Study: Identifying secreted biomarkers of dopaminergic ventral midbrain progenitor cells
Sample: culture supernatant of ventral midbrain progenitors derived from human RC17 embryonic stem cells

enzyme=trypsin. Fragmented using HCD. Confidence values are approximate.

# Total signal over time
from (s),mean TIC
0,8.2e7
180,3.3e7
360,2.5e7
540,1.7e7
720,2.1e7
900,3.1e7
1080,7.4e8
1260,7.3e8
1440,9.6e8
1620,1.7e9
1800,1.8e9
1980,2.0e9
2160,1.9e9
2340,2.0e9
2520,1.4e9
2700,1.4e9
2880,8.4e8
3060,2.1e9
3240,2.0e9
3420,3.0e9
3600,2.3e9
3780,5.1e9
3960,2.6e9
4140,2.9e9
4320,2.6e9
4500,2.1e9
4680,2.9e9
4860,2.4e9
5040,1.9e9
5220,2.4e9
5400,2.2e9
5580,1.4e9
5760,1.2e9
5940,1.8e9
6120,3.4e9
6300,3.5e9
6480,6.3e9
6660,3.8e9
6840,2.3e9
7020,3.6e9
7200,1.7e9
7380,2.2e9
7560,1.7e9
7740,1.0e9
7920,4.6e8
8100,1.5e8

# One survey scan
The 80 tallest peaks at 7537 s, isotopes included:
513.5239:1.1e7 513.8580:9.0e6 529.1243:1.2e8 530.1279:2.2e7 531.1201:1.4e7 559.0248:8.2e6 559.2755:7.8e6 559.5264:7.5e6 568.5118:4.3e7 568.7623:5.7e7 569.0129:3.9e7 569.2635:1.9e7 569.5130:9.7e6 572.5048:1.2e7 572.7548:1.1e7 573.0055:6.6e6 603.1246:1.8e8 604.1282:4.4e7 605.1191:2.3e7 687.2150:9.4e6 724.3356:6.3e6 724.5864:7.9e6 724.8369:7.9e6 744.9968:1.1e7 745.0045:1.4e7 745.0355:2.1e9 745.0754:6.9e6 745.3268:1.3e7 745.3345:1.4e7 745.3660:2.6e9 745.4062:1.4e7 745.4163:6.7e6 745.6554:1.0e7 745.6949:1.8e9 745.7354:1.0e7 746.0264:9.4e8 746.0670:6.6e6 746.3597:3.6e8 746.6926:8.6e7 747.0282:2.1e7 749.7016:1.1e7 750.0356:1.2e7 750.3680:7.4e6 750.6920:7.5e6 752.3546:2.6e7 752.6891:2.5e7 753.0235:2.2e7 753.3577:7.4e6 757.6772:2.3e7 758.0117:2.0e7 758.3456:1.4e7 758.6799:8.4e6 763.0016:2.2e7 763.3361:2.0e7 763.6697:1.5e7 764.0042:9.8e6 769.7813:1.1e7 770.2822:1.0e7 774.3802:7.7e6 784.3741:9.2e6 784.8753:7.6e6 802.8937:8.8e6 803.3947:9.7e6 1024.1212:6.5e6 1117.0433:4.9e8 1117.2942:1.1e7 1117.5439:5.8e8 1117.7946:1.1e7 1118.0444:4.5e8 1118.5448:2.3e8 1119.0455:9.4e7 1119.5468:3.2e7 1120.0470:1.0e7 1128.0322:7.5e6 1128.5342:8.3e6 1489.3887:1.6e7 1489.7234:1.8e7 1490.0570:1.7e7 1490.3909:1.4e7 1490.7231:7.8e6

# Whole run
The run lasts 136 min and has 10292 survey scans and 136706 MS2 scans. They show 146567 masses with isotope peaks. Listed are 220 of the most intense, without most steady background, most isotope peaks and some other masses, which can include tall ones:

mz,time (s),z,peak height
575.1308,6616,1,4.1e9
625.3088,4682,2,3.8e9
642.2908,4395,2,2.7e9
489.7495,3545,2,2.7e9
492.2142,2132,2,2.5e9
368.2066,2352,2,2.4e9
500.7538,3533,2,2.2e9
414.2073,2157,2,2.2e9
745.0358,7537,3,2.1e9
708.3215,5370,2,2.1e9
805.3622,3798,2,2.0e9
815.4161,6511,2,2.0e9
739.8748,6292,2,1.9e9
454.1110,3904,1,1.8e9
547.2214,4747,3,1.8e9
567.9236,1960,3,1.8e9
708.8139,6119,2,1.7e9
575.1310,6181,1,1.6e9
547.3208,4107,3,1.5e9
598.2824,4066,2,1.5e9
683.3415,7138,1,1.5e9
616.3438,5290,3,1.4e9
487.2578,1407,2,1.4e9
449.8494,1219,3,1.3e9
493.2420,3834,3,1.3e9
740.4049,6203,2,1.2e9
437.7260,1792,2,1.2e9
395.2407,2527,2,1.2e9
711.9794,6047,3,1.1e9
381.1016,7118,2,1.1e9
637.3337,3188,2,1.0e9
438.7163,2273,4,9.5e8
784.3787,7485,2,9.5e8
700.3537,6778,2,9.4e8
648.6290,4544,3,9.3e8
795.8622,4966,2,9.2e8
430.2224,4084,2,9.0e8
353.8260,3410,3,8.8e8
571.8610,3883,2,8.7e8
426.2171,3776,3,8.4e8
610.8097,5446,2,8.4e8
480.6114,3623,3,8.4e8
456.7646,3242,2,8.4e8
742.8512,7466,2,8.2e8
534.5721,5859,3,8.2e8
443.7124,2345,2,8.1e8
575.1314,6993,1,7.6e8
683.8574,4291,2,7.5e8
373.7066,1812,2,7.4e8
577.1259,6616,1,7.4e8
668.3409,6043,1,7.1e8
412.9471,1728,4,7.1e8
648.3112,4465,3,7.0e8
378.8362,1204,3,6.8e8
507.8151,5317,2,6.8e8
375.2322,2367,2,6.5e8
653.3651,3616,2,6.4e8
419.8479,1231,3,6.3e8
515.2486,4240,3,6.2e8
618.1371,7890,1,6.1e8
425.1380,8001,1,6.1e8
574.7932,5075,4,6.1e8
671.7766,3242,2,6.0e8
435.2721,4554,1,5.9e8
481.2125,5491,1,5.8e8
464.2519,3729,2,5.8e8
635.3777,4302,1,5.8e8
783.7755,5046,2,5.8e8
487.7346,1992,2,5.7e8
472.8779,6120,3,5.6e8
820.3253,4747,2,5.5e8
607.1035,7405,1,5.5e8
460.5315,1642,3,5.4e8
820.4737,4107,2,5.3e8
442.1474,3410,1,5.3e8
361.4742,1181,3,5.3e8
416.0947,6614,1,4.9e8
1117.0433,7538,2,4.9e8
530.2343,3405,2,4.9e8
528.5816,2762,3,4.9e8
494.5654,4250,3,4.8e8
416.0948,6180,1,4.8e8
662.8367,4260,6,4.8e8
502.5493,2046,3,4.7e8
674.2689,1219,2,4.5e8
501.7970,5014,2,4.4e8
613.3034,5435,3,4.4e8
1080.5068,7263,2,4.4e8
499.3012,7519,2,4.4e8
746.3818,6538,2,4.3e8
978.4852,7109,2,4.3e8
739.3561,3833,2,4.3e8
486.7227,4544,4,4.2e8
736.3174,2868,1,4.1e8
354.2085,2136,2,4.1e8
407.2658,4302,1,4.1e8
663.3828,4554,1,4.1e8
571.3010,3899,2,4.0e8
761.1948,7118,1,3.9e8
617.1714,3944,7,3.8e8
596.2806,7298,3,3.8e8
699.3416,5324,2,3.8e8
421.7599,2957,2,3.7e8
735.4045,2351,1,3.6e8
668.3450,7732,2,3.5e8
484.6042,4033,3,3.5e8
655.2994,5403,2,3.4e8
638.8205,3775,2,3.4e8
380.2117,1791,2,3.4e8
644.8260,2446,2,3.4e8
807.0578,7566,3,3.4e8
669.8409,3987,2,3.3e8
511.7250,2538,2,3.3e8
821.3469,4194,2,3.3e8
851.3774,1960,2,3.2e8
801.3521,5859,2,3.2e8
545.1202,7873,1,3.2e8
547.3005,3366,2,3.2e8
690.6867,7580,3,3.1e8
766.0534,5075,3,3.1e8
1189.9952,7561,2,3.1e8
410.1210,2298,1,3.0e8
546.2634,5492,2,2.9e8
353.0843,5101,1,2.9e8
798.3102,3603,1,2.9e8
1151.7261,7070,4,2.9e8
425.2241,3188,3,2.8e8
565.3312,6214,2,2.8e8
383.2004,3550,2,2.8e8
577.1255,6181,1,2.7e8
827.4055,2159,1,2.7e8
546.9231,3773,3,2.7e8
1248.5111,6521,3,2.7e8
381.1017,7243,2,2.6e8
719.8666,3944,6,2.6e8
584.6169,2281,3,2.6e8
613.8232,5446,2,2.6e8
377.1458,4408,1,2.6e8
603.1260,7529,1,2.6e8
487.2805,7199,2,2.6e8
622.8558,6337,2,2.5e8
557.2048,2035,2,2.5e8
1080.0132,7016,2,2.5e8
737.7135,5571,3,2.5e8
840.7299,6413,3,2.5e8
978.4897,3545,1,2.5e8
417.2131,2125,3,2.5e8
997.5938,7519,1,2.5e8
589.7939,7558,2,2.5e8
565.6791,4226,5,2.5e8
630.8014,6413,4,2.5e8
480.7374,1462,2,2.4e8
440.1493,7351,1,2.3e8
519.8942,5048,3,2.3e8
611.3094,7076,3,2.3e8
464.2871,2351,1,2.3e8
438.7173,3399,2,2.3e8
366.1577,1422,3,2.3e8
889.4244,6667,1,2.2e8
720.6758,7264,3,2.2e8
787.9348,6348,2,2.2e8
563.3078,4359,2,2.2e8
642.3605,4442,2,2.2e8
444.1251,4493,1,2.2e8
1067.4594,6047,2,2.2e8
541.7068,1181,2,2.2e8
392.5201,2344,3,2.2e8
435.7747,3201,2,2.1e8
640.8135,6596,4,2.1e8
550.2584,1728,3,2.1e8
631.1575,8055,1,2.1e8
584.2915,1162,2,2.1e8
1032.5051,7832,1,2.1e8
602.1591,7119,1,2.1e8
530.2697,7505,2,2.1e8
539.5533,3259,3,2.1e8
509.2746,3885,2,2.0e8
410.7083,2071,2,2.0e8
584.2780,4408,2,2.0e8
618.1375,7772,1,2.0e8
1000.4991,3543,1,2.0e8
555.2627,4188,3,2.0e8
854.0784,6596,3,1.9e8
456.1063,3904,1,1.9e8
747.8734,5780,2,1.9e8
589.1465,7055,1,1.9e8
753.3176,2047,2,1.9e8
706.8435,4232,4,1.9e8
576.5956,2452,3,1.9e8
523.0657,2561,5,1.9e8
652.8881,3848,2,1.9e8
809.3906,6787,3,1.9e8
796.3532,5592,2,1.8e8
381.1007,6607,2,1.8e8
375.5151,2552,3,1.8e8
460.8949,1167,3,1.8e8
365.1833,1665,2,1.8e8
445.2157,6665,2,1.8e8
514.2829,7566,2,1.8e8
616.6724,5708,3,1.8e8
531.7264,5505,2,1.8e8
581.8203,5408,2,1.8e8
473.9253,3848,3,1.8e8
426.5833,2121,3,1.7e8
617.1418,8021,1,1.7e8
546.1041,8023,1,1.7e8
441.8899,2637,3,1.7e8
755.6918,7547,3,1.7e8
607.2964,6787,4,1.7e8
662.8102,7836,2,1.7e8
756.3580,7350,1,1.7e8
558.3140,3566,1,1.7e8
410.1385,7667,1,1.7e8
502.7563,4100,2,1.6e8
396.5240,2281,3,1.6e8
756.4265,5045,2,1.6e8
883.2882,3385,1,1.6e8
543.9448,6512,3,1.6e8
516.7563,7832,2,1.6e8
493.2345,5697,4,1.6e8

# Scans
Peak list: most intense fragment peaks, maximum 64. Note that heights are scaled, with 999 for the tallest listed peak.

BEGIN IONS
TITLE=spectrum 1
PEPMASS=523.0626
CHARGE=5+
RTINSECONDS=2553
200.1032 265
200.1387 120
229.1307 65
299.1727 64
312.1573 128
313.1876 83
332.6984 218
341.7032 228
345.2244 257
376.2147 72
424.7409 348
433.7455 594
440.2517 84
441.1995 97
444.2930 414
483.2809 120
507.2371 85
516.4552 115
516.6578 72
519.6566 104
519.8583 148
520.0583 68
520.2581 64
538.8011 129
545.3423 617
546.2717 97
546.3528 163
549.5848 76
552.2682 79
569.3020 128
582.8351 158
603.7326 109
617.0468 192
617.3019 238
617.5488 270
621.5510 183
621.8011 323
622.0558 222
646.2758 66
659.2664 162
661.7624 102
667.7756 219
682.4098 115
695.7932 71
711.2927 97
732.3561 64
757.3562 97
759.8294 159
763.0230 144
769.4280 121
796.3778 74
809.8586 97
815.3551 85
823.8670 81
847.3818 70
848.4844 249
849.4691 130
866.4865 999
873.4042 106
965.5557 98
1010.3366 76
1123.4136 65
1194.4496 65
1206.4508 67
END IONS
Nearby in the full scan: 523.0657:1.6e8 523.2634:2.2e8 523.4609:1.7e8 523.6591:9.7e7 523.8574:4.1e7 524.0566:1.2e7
Peaks accounted for:
| m/z | ion |
|---|---|
| 345.22 | y3 +VAR |
| 444.29 | y4 +V |
| 545.34 | y5 +T |
| 682.41 | y6 +H |
| 341.70 | y6^2 |
| 769.43 | y7 +S |
| 866.49 | y8 +P |
| 433.75 | y8^2 |
| 965.56 | y9 +V |
| 483.28 | y9^2 |
| 582.84 | y11^2 +AQ |
| 546.27 | y14^3 +C(+119.00)HL |
| 763.02 | y19^3 |
| 440.25 | b4 |
| 569.30 | b5 +E |
| 732.36 | b6 +Y |
| 667.78 | b10^2 |
| 759.83 | b12^2 +LA |
| 823.87 | b13^2 +Q |
| 549.58 | b13^3 |
| 873.40 | b14^2 +V |
| 229.13 | y2-17 |
| 332.70 | y6-18^2 |
| 376.21 | y7-18^2 |
| 848.48 | y8-18 |
| 849.47 | y8-17 |
| 424.74 | y8-18^2 |
| 538.80 | y10-17^2 |
| 552.27 | b5-17 |
| 659.27 | b10-17^2 |
| 815.36 | b13-17^2 |
| 519.66 | parent-17^5 |
| 200.10 | internal AQ |
| 299.17 | internal AQV |
| 312.16 | internal PVD |
| 313.19 | internal LAQ |
| 441.20 | internal PVDE |
| 519.86 | parent-17^5 iso1 |
| 520.06 | parent-17^5 iso2 |
| 520.26 | parent-17^5 iso3 |
Leading candidate: KPVDEYKDC(+119.00)HLAQVPSHTVVAR (prob. 0.85); something unlisted (prob. 0.15)

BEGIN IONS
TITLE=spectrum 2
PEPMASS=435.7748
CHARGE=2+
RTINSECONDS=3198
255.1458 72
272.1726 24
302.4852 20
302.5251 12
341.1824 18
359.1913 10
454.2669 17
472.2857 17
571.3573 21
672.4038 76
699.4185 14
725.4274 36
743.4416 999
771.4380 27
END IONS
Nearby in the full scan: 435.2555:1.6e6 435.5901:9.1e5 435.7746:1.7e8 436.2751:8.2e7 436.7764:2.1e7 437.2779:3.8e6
Peaks accounted for:
| m/z | ion |
|---|---|
| 571.36 | y5 |
Leading candidate: TVVPKAQK (prob. 0.60); something unlisted (prob. 0.40)

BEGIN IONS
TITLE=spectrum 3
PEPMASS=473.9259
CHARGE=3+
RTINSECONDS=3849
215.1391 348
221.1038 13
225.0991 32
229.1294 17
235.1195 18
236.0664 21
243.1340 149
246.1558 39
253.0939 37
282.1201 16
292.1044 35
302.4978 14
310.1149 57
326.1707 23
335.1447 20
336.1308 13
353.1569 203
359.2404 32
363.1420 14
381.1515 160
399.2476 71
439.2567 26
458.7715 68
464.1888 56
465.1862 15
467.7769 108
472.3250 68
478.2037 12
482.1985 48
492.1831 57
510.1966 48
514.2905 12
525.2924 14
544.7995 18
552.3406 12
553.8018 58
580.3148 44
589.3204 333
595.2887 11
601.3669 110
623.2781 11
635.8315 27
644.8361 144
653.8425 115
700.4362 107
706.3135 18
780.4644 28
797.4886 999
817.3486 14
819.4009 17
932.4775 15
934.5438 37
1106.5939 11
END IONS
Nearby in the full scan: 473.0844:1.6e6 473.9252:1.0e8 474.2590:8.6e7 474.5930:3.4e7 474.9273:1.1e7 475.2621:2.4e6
Peaks accounted for:
| m/z | ion |
|---|---|
| 246.16 | y2 +AR |
| 359.24 | y3 +L |
| 472.33 | y4 +L |
| 601.37 | y5 +E |
| 700.44 | y6 +V |
| 797.49 | y7 +P |
| 399.25 | y7^2 |
| 934.54 | y8 +H |
| 467.78 | y8^2 |
| 525.29 | y9^2 +D |
| 1106.59 | y10 +G |
| 553.80 | y10^2 |
| 589.32 | y11^2 +A |
| 653.84 | y12^2 +E |
| 243.13 | b2 +LE |
| 623.28 | b6 |
| 819.40 | b8 +PV |
| 229.13 | y2-17 |
| 780.46 | y7-17 |
| 458.77 | y8-18^2 |
| 544.80 | y10-18^2 |
| 580.31 | y11-18^2 |
| 644.84 | y12-18^2 |
| 215.14 | a2 |
| 225.10 | internal DH-28 |
| 235.12 | internal HP |
| 253.09 | internal DH |
| 310.11 | internal GDH |
| 326.17 | internal PVE |
| 381.15 | internal AGDH |
| 439.26 | internal PVEL |
| 552.34 | internal PVELL |
Leading candidate: LEAGDHPVELLAR (prob. 0.99)

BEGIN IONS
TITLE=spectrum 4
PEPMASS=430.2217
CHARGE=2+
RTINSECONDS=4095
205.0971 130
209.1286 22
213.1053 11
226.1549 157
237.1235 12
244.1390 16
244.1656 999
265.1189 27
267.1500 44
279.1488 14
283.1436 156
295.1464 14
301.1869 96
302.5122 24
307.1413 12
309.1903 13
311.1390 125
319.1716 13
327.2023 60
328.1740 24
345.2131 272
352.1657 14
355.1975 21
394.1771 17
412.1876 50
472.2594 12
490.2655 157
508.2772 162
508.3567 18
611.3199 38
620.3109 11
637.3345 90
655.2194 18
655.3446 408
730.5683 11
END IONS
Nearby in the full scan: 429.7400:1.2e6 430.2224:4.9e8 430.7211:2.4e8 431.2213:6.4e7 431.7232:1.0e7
Peaks accounted for:
| m/z | ion |
|---|---|
| 244.17 | y2 +PK |
| 345.21 | y3 +T |
| 508.28 | y4 +Y |
| 655.34 | y5 +F |
| 328.17 | y5^2 |
| 205.10 | b2 +GF |
| 352.17 | b3 +F |
| 226.15 | y2-18 |
| 327.20 | y3-18 |
| 490.27 | y4-18 |
| 637.33 | y5-18 |
| 319.17 | y5-18^2 |
| 237.12 | internal YT-28 |
| 265.12 | internal YT |
| 267.15 | internal FF-28 |
| 283.14 | internal FY-28 |
| 295.15 | internal FF |
| 311.14 | internal FY |
| 394.18 | internal FYT-18 |
| 412.19 | internal FYT |
Leading candidate: GFFYTPK (prob. 0.95)

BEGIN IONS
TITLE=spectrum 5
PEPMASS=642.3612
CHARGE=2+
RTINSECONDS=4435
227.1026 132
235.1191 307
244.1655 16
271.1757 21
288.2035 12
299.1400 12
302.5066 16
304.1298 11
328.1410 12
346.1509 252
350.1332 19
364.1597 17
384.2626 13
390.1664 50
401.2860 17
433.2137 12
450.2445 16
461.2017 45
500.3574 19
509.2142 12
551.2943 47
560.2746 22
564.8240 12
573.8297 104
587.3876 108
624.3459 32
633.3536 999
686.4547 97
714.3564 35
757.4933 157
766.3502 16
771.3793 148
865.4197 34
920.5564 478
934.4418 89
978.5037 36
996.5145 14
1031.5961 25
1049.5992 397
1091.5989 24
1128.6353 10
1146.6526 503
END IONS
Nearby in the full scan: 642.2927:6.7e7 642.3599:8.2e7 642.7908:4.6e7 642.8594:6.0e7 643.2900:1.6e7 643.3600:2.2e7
Peaks accounted for:
| m/z | ion |
|---|---|
| 288.20 | y2 +LR |
| 401.29 | y3 +L |
| 500.36 | y4 +V |
| 587.39 | y5 +S |
| 686.45 | y6 +V |
| 757.49 | y7 +A |
| 920.56 | y8 +Y |
| 1049.60 | y9 +E |
| 1146.65 | y10 +P |
| 573.83 | y10^2 |
| 235.12 | b2 +HP |
| 364.16 | b3 +E |
| 996.51 | b9 |
| 271.18 | y2-17 |
| 384.26 | y3-17 |
| 1031.60 | y9-18 |
| 1128.64 | y10-18 |
| 564.82 | y10-18^2 |
| 346.15 | b3-18 |
| 509.21 | b4-18 |
| 766.35 | b7-18 |
| 865.42 | b8-18 |
| 433.21 | b8-18^2 |
| 978.50 | b9-18 |
| 1091.60 | b10-18 |
| 633.35 | parent-18^2 |
| 227.10 | internal PE |
| 390.17 | internal PEY |
| 461.20 | internal PEYA |
| 560.27 | internal PEYAV |
Leading candidate: HPEYAVSVLLR (prob. 0.99)
Apparently also in the isolation window: EGYYGYTGAFR (2+, m/z 642.29): b3 350.13, y4 450.24, y5 551.29, y6 714.36, y7 771.38, y8 934.44

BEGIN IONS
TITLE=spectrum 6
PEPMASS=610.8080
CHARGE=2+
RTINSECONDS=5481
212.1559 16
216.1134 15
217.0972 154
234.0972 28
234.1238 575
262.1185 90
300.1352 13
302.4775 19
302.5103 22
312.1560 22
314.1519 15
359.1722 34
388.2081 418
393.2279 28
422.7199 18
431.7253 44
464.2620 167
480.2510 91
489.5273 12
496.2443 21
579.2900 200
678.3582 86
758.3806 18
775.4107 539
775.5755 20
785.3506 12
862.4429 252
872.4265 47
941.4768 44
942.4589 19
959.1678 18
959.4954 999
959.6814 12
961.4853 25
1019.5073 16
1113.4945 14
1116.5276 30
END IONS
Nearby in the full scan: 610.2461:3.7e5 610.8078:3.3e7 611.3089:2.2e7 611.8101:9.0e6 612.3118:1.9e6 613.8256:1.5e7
Peaks accounted for:
| m/z | ion |
|---|---|
| 393.23 | y3 +AFR |
| 464.26 | y4 +A |
| 579.29 | y5 +D |
| 678.36 | y6 +V |
| 775.41 | y7 +P |
| 388.21 | y7^2 |
| 862.44 | y8 +S |
| 431.73 | y8^2 |
| 959.50 | y9 +P |
| 480.25 | y9^2 |
| 262.12 | b2 +NF |
| 359.17 | b3 +P |
| 758.38 | y7-17 |
| 422.72 | y8-18^2 |
| 941.48 | y9-18 |
| 234.12 | a2 |
| 312.16 | internal PVD |
| 496.24 | internal PSPVD |
Leading candidate: NFPSPVDAAFR (prob. 0.99)

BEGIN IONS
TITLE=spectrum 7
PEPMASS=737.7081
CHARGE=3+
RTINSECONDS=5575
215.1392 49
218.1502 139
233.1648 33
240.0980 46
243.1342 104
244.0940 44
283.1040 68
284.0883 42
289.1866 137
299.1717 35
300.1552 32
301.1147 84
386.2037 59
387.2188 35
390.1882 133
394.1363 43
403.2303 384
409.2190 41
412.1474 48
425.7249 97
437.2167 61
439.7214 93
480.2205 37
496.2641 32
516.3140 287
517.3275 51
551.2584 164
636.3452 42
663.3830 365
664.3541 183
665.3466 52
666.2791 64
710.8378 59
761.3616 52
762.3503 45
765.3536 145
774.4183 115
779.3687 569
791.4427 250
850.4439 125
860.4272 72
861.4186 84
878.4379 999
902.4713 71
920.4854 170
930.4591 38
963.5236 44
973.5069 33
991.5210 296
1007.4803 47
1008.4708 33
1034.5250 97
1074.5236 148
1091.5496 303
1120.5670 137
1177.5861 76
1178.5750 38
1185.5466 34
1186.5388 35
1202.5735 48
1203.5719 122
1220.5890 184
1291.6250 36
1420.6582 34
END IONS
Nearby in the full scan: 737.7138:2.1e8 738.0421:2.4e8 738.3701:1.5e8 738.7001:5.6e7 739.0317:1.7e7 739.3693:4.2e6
Peaks accounted for:
| m/z | ion |
|---|---|
| 218.15 | y2 +AK |
| 289.19 | y3 +A |
| 403.23 | y4 +N |
| 516.31 | y5 +I |
| 663.38 | y6 +F |
| 791.44 | y7 +Q |
| 920.49 | y8 +E |
| 1034.53 | y9 +N |
| 1091.55 | y10 +G |
| 1220.59 | y11 +E |
| 300.16 | b3 +LGE |
| 437.22 | b4 +H |
| 551.26 | b5 +N |
| 779.37 | b7 +ID |
| 390.19 | b7^2 |
| 878.44 | b8 +V |
| 439.72 | b8^2 |
| 991.52 | b9 +L |
| 496.26 | b9^2 |
| 1120.57 | b10 +E |
| 1177.59 | b11 +G |
| 1291.63 | b12 +N |
| 710.84 | b13^2 +E |
| 386.20 | y4-17 |
| 774.42 | y7-17 |
| 902.47 | y8-18 |
| 1074.52 | y10-17 |
| 1202.57 | y11-18 |
| 1203.57 | y11-17 |
| 761.36 | b7-18 |
| 860.43 | b8-18 |
| 861.42 | b8-17 |
| 973.51 | b9-18 |
| 409.22 | a4 |
| 850.44 | a8 |
| 963.52 | a9 |
| 215.14 | internal LE-28 |
| 243.13 | internal LE |
| 244.09 | internal NE |
| 283.10 | internal EGN-18 |
| 299.17 | internal INA |
| 301.11 | internal EGN |
| 480.22 | internal HNID |
Leading candidate: LGEHNIDVLEGNEQFINAAK (prob. 0.99)

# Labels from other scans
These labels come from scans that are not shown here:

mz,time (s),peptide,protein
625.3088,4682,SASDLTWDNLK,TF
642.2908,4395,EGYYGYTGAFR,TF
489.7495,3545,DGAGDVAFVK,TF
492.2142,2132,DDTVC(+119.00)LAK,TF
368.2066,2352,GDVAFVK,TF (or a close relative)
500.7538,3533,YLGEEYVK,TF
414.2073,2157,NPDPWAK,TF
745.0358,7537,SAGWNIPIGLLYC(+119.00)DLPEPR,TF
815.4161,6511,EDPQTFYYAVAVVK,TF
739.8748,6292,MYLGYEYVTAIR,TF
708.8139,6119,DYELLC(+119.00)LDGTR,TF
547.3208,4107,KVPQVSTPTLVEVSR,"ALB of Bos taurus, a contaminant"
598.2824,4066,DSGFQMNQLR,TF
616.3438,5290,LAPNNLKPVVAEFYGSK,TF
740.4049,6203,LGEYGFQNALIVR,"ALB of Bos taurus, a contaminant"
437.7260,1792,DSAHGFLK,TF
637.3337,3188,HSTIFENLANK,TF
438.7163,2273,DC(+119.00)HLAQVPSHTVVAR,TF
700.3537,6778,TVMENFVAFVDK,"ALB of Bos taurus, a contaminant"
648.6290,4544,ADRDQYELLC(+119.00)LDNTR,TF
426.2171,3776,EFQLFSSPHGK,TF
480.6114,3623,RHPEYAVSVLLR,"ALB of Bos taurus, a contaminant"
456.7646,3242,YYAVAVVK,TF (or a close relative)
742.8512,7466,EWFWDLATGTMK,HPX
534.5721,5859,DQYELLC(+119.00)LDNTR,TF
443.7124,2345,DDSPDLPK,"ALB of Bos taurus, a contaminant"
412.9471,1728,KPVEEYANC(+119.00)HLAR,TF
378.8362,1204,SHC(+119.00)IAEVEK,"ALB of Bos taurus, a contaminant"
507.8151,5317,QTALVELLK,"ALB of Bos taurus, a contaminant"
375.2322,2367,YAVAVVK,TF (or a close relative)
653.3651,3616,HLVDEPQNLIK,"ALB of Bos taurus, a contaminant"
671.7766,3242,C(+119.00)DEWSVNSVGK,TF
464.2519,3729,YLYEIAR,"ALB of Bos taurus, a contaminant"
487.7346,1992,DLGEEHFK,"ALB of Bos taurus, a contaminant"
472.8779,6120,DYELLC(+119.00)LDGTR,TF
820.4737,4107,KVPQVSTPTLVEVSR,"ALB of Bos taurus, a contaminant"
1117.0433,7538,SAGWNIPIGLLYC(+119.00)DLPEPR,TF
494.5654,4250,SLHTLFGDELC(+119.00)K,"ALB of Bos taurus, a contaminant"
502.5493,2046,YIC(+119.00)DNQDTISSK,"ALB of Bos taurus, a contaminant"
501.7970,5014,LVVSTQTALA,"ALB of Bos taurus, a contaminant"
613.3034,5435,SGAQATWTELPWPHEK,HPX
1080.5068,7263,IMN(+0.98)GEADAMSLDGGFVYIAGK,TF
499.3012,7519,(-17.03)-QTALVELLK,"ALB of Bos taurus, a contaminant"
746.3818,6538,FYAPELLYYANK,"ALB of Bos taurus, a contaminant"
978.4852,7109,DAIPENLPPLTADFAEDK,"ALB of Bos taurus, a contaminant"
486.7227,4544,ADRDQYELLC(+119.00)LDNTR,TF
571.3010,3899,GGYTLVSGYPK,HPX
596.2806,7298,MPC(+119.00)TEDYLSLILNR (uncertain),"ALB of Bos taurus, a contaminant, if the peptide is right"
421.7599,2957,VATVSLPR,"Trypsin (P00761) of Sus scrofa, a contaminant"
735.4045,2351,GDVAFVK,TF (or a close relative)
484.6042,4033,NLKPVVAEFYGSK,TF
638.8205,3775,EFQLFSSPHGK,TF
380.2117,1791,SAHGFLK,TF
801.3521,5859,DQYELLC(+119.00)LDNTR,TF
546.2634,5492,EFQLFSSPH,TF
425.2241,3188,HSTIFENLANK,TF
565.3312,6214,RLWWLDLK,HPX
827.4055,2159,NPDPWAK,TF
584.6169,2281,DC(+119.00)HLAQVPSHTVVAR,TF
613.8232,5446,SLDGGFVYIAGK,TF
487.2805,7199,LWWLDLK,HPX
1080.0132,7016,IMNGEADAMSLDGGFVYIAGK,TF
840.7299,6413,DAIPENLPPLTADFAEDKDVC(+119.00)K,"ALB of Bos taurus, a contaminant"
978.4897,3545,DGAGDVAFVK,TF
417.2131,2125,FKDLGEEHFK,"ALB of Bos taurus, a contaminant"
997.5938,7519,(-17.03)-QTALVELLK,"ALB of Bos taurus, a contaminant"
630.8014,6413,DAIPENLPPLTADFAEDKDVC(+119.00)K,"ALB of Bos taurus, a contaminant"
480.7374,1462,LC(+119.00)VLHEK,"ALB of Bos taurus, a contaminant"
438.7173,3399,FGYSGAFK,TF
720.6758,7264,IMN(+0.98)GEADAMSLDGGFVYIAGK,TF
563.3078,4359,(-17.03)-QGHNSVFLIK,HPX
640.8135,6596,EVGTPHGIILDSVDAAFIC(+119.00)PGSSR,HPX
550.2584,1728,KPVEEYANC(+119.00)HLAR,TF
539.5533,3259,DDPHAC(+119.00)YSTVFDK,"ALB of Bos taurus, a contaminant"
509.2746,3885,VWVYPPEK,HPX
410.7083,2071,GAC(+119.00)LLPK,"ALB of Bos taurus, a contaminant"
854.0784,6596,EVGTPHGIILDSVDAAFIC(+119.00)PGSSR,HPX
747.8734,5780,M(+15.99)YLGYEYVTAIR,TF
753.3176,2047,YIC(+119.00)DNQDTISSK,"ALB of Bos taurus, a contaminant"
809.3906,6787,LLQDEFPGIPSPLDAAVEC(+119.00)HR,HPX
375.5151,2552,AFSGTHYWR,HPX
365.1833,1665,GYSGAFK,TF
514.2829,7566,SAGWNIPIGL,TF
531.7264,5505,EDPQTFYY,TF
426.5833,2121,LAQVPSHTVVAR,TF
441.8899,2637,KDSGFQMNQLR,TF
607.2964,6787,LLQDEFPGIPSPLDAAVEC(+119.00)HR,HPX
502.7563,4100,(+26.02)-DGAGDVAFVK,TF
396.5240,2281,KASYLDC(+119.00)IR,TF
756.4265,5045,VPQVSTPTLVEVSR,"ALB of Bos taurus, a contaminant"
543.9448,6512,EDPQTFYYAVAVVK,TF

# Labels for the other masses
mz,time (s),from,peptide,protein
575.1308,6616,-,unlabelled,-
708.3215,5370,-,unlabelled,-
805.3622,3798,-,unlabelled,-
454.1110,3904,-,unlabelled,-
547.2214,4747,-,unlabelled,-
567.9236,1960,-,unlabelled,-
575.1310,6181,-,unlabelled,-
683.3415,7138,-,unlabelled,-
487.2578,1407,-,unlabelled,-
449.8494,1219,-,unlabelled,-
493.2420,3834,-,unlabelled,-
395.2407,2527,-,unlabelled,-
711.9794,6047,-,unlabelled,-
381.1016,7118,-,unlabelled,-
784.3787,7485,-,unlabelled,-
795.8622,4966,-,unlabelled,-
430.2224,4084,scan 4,GFFYTPK,INS-IGF2 (or a close relative)
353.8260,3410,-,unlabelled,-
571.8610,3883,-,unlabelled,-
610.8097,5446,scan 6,NFPSPVDAAFR,HPX
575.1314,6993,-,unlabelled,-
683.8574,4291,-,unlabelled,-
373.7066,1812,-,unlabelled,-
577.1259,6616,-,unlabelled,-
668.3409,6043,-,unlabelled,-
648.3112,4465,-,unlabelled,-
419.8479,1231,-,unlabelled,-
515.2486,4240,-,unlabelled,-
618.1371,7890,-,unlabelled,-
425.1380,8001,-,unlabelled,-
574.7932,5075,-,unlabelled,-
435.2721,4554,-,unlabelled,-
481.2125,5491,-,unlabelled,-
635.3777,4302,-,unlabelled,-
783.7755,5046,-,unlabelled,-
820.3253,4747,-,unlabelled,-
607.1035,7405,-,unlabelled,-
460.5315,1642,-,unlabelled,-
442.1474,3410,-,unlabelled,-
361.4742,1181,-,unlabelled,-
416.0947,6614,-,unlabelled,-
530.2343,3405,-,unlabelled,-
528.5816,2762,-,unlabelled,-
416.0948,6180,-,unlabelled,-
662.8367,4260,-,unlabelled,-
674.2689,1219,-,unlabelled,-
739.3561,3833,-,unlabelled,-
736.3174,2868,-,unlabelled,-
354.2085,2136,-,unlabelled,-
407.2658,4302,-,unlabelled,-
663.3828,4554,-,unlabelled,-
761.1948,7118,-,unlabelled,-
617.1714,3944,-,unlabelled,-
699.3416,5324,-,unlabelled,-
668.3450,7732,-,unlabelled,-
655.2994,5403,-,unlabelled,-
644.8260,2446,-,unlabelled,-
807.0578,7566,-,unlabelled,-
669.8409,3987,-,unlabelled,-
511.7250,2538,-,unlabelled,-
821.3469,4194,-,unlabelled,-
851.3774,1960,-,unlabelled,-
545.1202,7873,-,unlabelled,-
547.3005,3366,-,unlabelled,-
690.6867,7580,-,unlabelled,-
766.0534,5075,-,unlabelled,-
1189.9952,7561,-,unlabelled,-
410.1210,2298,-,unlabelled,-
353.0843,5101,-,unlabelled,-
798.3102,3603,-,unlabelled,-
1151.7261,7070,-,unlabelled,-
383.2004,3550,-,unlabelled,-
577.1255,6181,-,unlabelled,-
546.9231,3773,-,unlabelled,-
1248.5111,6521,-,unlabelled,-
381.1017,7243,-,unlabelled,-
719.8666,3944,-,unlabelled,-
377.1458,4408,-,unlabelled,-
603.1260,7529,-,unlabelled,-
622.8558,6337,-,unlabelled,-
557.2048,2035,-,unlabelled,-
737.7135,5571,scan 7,LGEHNIDVLEGNEQFINAAK,"Trypsin (P00761) of Sus scrofa, a contaminant"
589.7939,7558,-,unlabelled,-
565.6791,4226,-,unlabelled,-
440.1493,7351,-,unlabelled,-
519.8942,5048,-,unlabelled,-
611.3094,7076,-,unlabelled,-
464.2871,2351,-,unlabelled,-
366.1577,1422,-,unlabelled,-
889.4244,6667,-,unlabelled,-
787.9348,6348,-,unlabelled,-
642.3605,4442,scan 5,HPEYAVSVLLR,"ALB of Bos taurus, a contaminant"
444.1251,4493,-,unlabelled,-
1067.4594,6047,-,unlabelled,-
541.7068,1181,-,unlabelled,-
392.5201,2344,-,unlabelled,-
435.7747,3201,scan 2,TVVPKAQK (uncertain),"EPB41, if the peptide is right"
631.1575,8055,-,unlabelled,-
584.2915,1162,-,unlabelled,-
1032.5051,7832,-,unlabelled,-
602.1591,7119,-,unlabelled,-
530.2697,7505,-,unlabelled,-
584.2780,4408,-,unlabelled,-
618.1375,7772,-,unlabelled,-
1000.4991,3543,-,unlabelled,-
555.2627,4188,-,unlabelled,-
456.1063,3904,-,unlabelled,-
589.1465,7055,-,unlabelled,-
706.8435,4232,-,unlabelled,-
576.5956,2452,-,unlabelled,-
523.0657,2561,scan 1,KPVDEYKDC(+119.00)HLAQVPSHTVVAR,TF
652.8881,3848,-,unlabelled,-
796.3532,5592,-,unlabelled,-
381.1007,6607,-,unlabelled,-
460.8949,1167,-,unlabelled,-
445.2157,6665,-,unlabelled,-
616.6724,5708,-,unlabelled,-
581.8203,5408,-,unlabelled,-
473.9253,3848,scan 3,LEAGDHPVELLAR,SPARC
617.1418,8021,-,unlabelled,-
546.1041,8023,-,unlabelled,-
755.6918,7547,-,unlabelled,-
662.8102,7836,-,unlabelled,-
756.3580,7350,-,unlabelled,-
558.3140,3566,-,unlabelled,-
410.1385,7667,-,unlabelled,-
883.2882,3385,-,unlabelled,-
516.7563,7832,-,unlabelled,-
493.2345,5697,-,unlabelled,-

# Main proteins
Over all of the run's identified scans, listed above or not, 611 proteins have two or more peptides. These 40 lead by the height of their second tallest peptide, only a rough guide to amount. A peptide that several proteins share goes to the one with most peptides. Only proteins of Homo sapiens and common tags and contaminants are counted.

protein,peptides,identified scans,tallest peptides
"Serotransferrin (TF, P02787)",186,3302,3.8e9 2.7e9 2.7e9
"Albumin (ALB, P02769, Bos taurus), a common contaminant",109,1518,1.5e9 1.3e9 1.2e9
"Hemopexin (HPX, P02790)",73,739,8.4e8 8.2e8 4.4e8
"Trypsin (P00761, Sus scrofa), a common contaminant",17,98,3.7e8 2.5e8 1.2e8
"SPARC (SPARC, P09486)",19,126,1.8e8 9.7e7 7.3e7
"Follistatin-related protein 1 (FSTL1, Q12841)",9,27,1.0e8 7.1e7 5.5e7
"Inter-alpha-trypsin inhibitor heavy chain H4 (ITIH4, Q14624)",25,96,8.8e7 5.8e7 4.6e7
"Cadherin-2 (CDH2, P19022)",28,115,6.3e7 5.3e7 5.0e7
"Fibulin-1 (FBLN1, P23142)",18,67,5.2e7 5.2e7 4.8e7
"Keratin, type II cytoskeletal 1 (KRT1, P04264), a common contaminant",32,108,5.3e7 5.1e7 3.5e7
"Insulin-like growth factor-binding protein 2 (IGFBP2, P18065)",14,57,5.7e7 4.7e7 4.6e7
"Triosephosphate isomerase (TPI1, P60174)",19,72,5.8e7 4.4e7 3.8e7
"Keratin, type II cytoskeletal 2 epidermal (KRT2, P35908), a common contaminant",32,71,5.0e7 4.0e7 1.5e7
"Calsyntenin-1 (CLSTN1, O94985)",34,102,4.6e7 3.7e7 3.5e7
"Collagen alpha-1(II) chain (COL2A1, P02458)",29,86,3.5e7 3.3e7 2.9e7
"Pigment epithelium-derived factor (SERPINF1, P36955)",23,65,3.5e7 3.1e7 2.8e7
"Ubiquitin-ribosomal protein eL40 fusion protein (UBA52, P62987) (or a close relative)",5,42,4.3e7 3.1e7 2.2e7
"Peptidyl-prolyl cis-trans isomerase A (PPIA, P62937)",7,37,3.8e7 3.0e7 2.1e7
"14-3-3 protein zeta/delta (YWHAZ, P63104)",13,35,3.2e7 2.8e7 2.0e7
"Keratin, type I cytoskeletal 10 (KRT10, P13645), a common contaminant",34,93,2.7e7 2.7e7 2.4e7
"Collagen alpha-1(III) chain (COL3A1, P02461)",33,64,3.2e7 2.7e7 2.0e7
"Cystatin-C (CST3, P01034)",8,19,3.6e7 2.7e7 1.7e7
"Stathmin (STMN1, P16949)",8,24,4.7e7 2.6e7 2.2e7
"Heterogeneous nuclear ribonucleoproteins A2/B1 (HNRNPA2B1, P22626)",15,47,5.5e7 2.5e7 2.1e7
"Isoform C of Fibulin-1 (FBLN1, P23142-4)",12,25,2.3e7 2.3e7 1.3e7
"Alpha-enolase (ENO1, P06733)",21,48,3.8e7 2.2e7 1.4e7
"Complement factor I (CFI, P05156)",16,29,4.2e7 2.1e7 1.5e7
"Calmodulin-1 (CALM1, P0DP23)",7,23,4.6e7 2.1e7 1.6e7
"Fibronectin (FN1, P02751)",63,140,2.5e7 2.0e7 1.8e7
"Collagen alpha-1(VI) chain (COL6A1, P12109)",30,72,2.2e7 2.0e7 1.6e7
"Insulin-like growth factor-binding protein 5 (IGFBP5, P24593)",9,34,3.7e7 1.9e7 1.2e7
"Heterogeneous nuclear ribonucleoprotein A1 (HNRNPA1, P09651) (or a close relative)",12,36,6.1e7 1.8e7 1.4e7
"Phosphatidylethanolamine-binding protein 1 (PEBP1, P30086)",12,28,1.9e7 1.8e7 1.3e7
"Glutathione S-transferase P (GSTP1, P09211)",12,28,2.0e7 1.8e7 1.1e7
"Spondin-1 (SPON1, Q9HCB6)",30,82,2.7e7 1.7e7 1.6e7
"Keratin, type I cytoskeletal 9 (KRT9, P35527), a common contaminant",29,78,2.7e7 1.7e7 1.5e7
"Vimentin (VIM, P08670)",30,69,1.8e7 1.6e7 1.3e7
"Actin, cytoplasmic 2 (ACTG1, P63261) (or a close relative)",15,34,2.5e7 1.6e7 1.3e7
"Cofilin-1 (CFL1, P23528)",12,33,2.0e7 1.6e7 1.3e7
"Slit homolog 2 protein (SLIT2, O94813)",25,40,1.8e7 1.5e7 1.0e7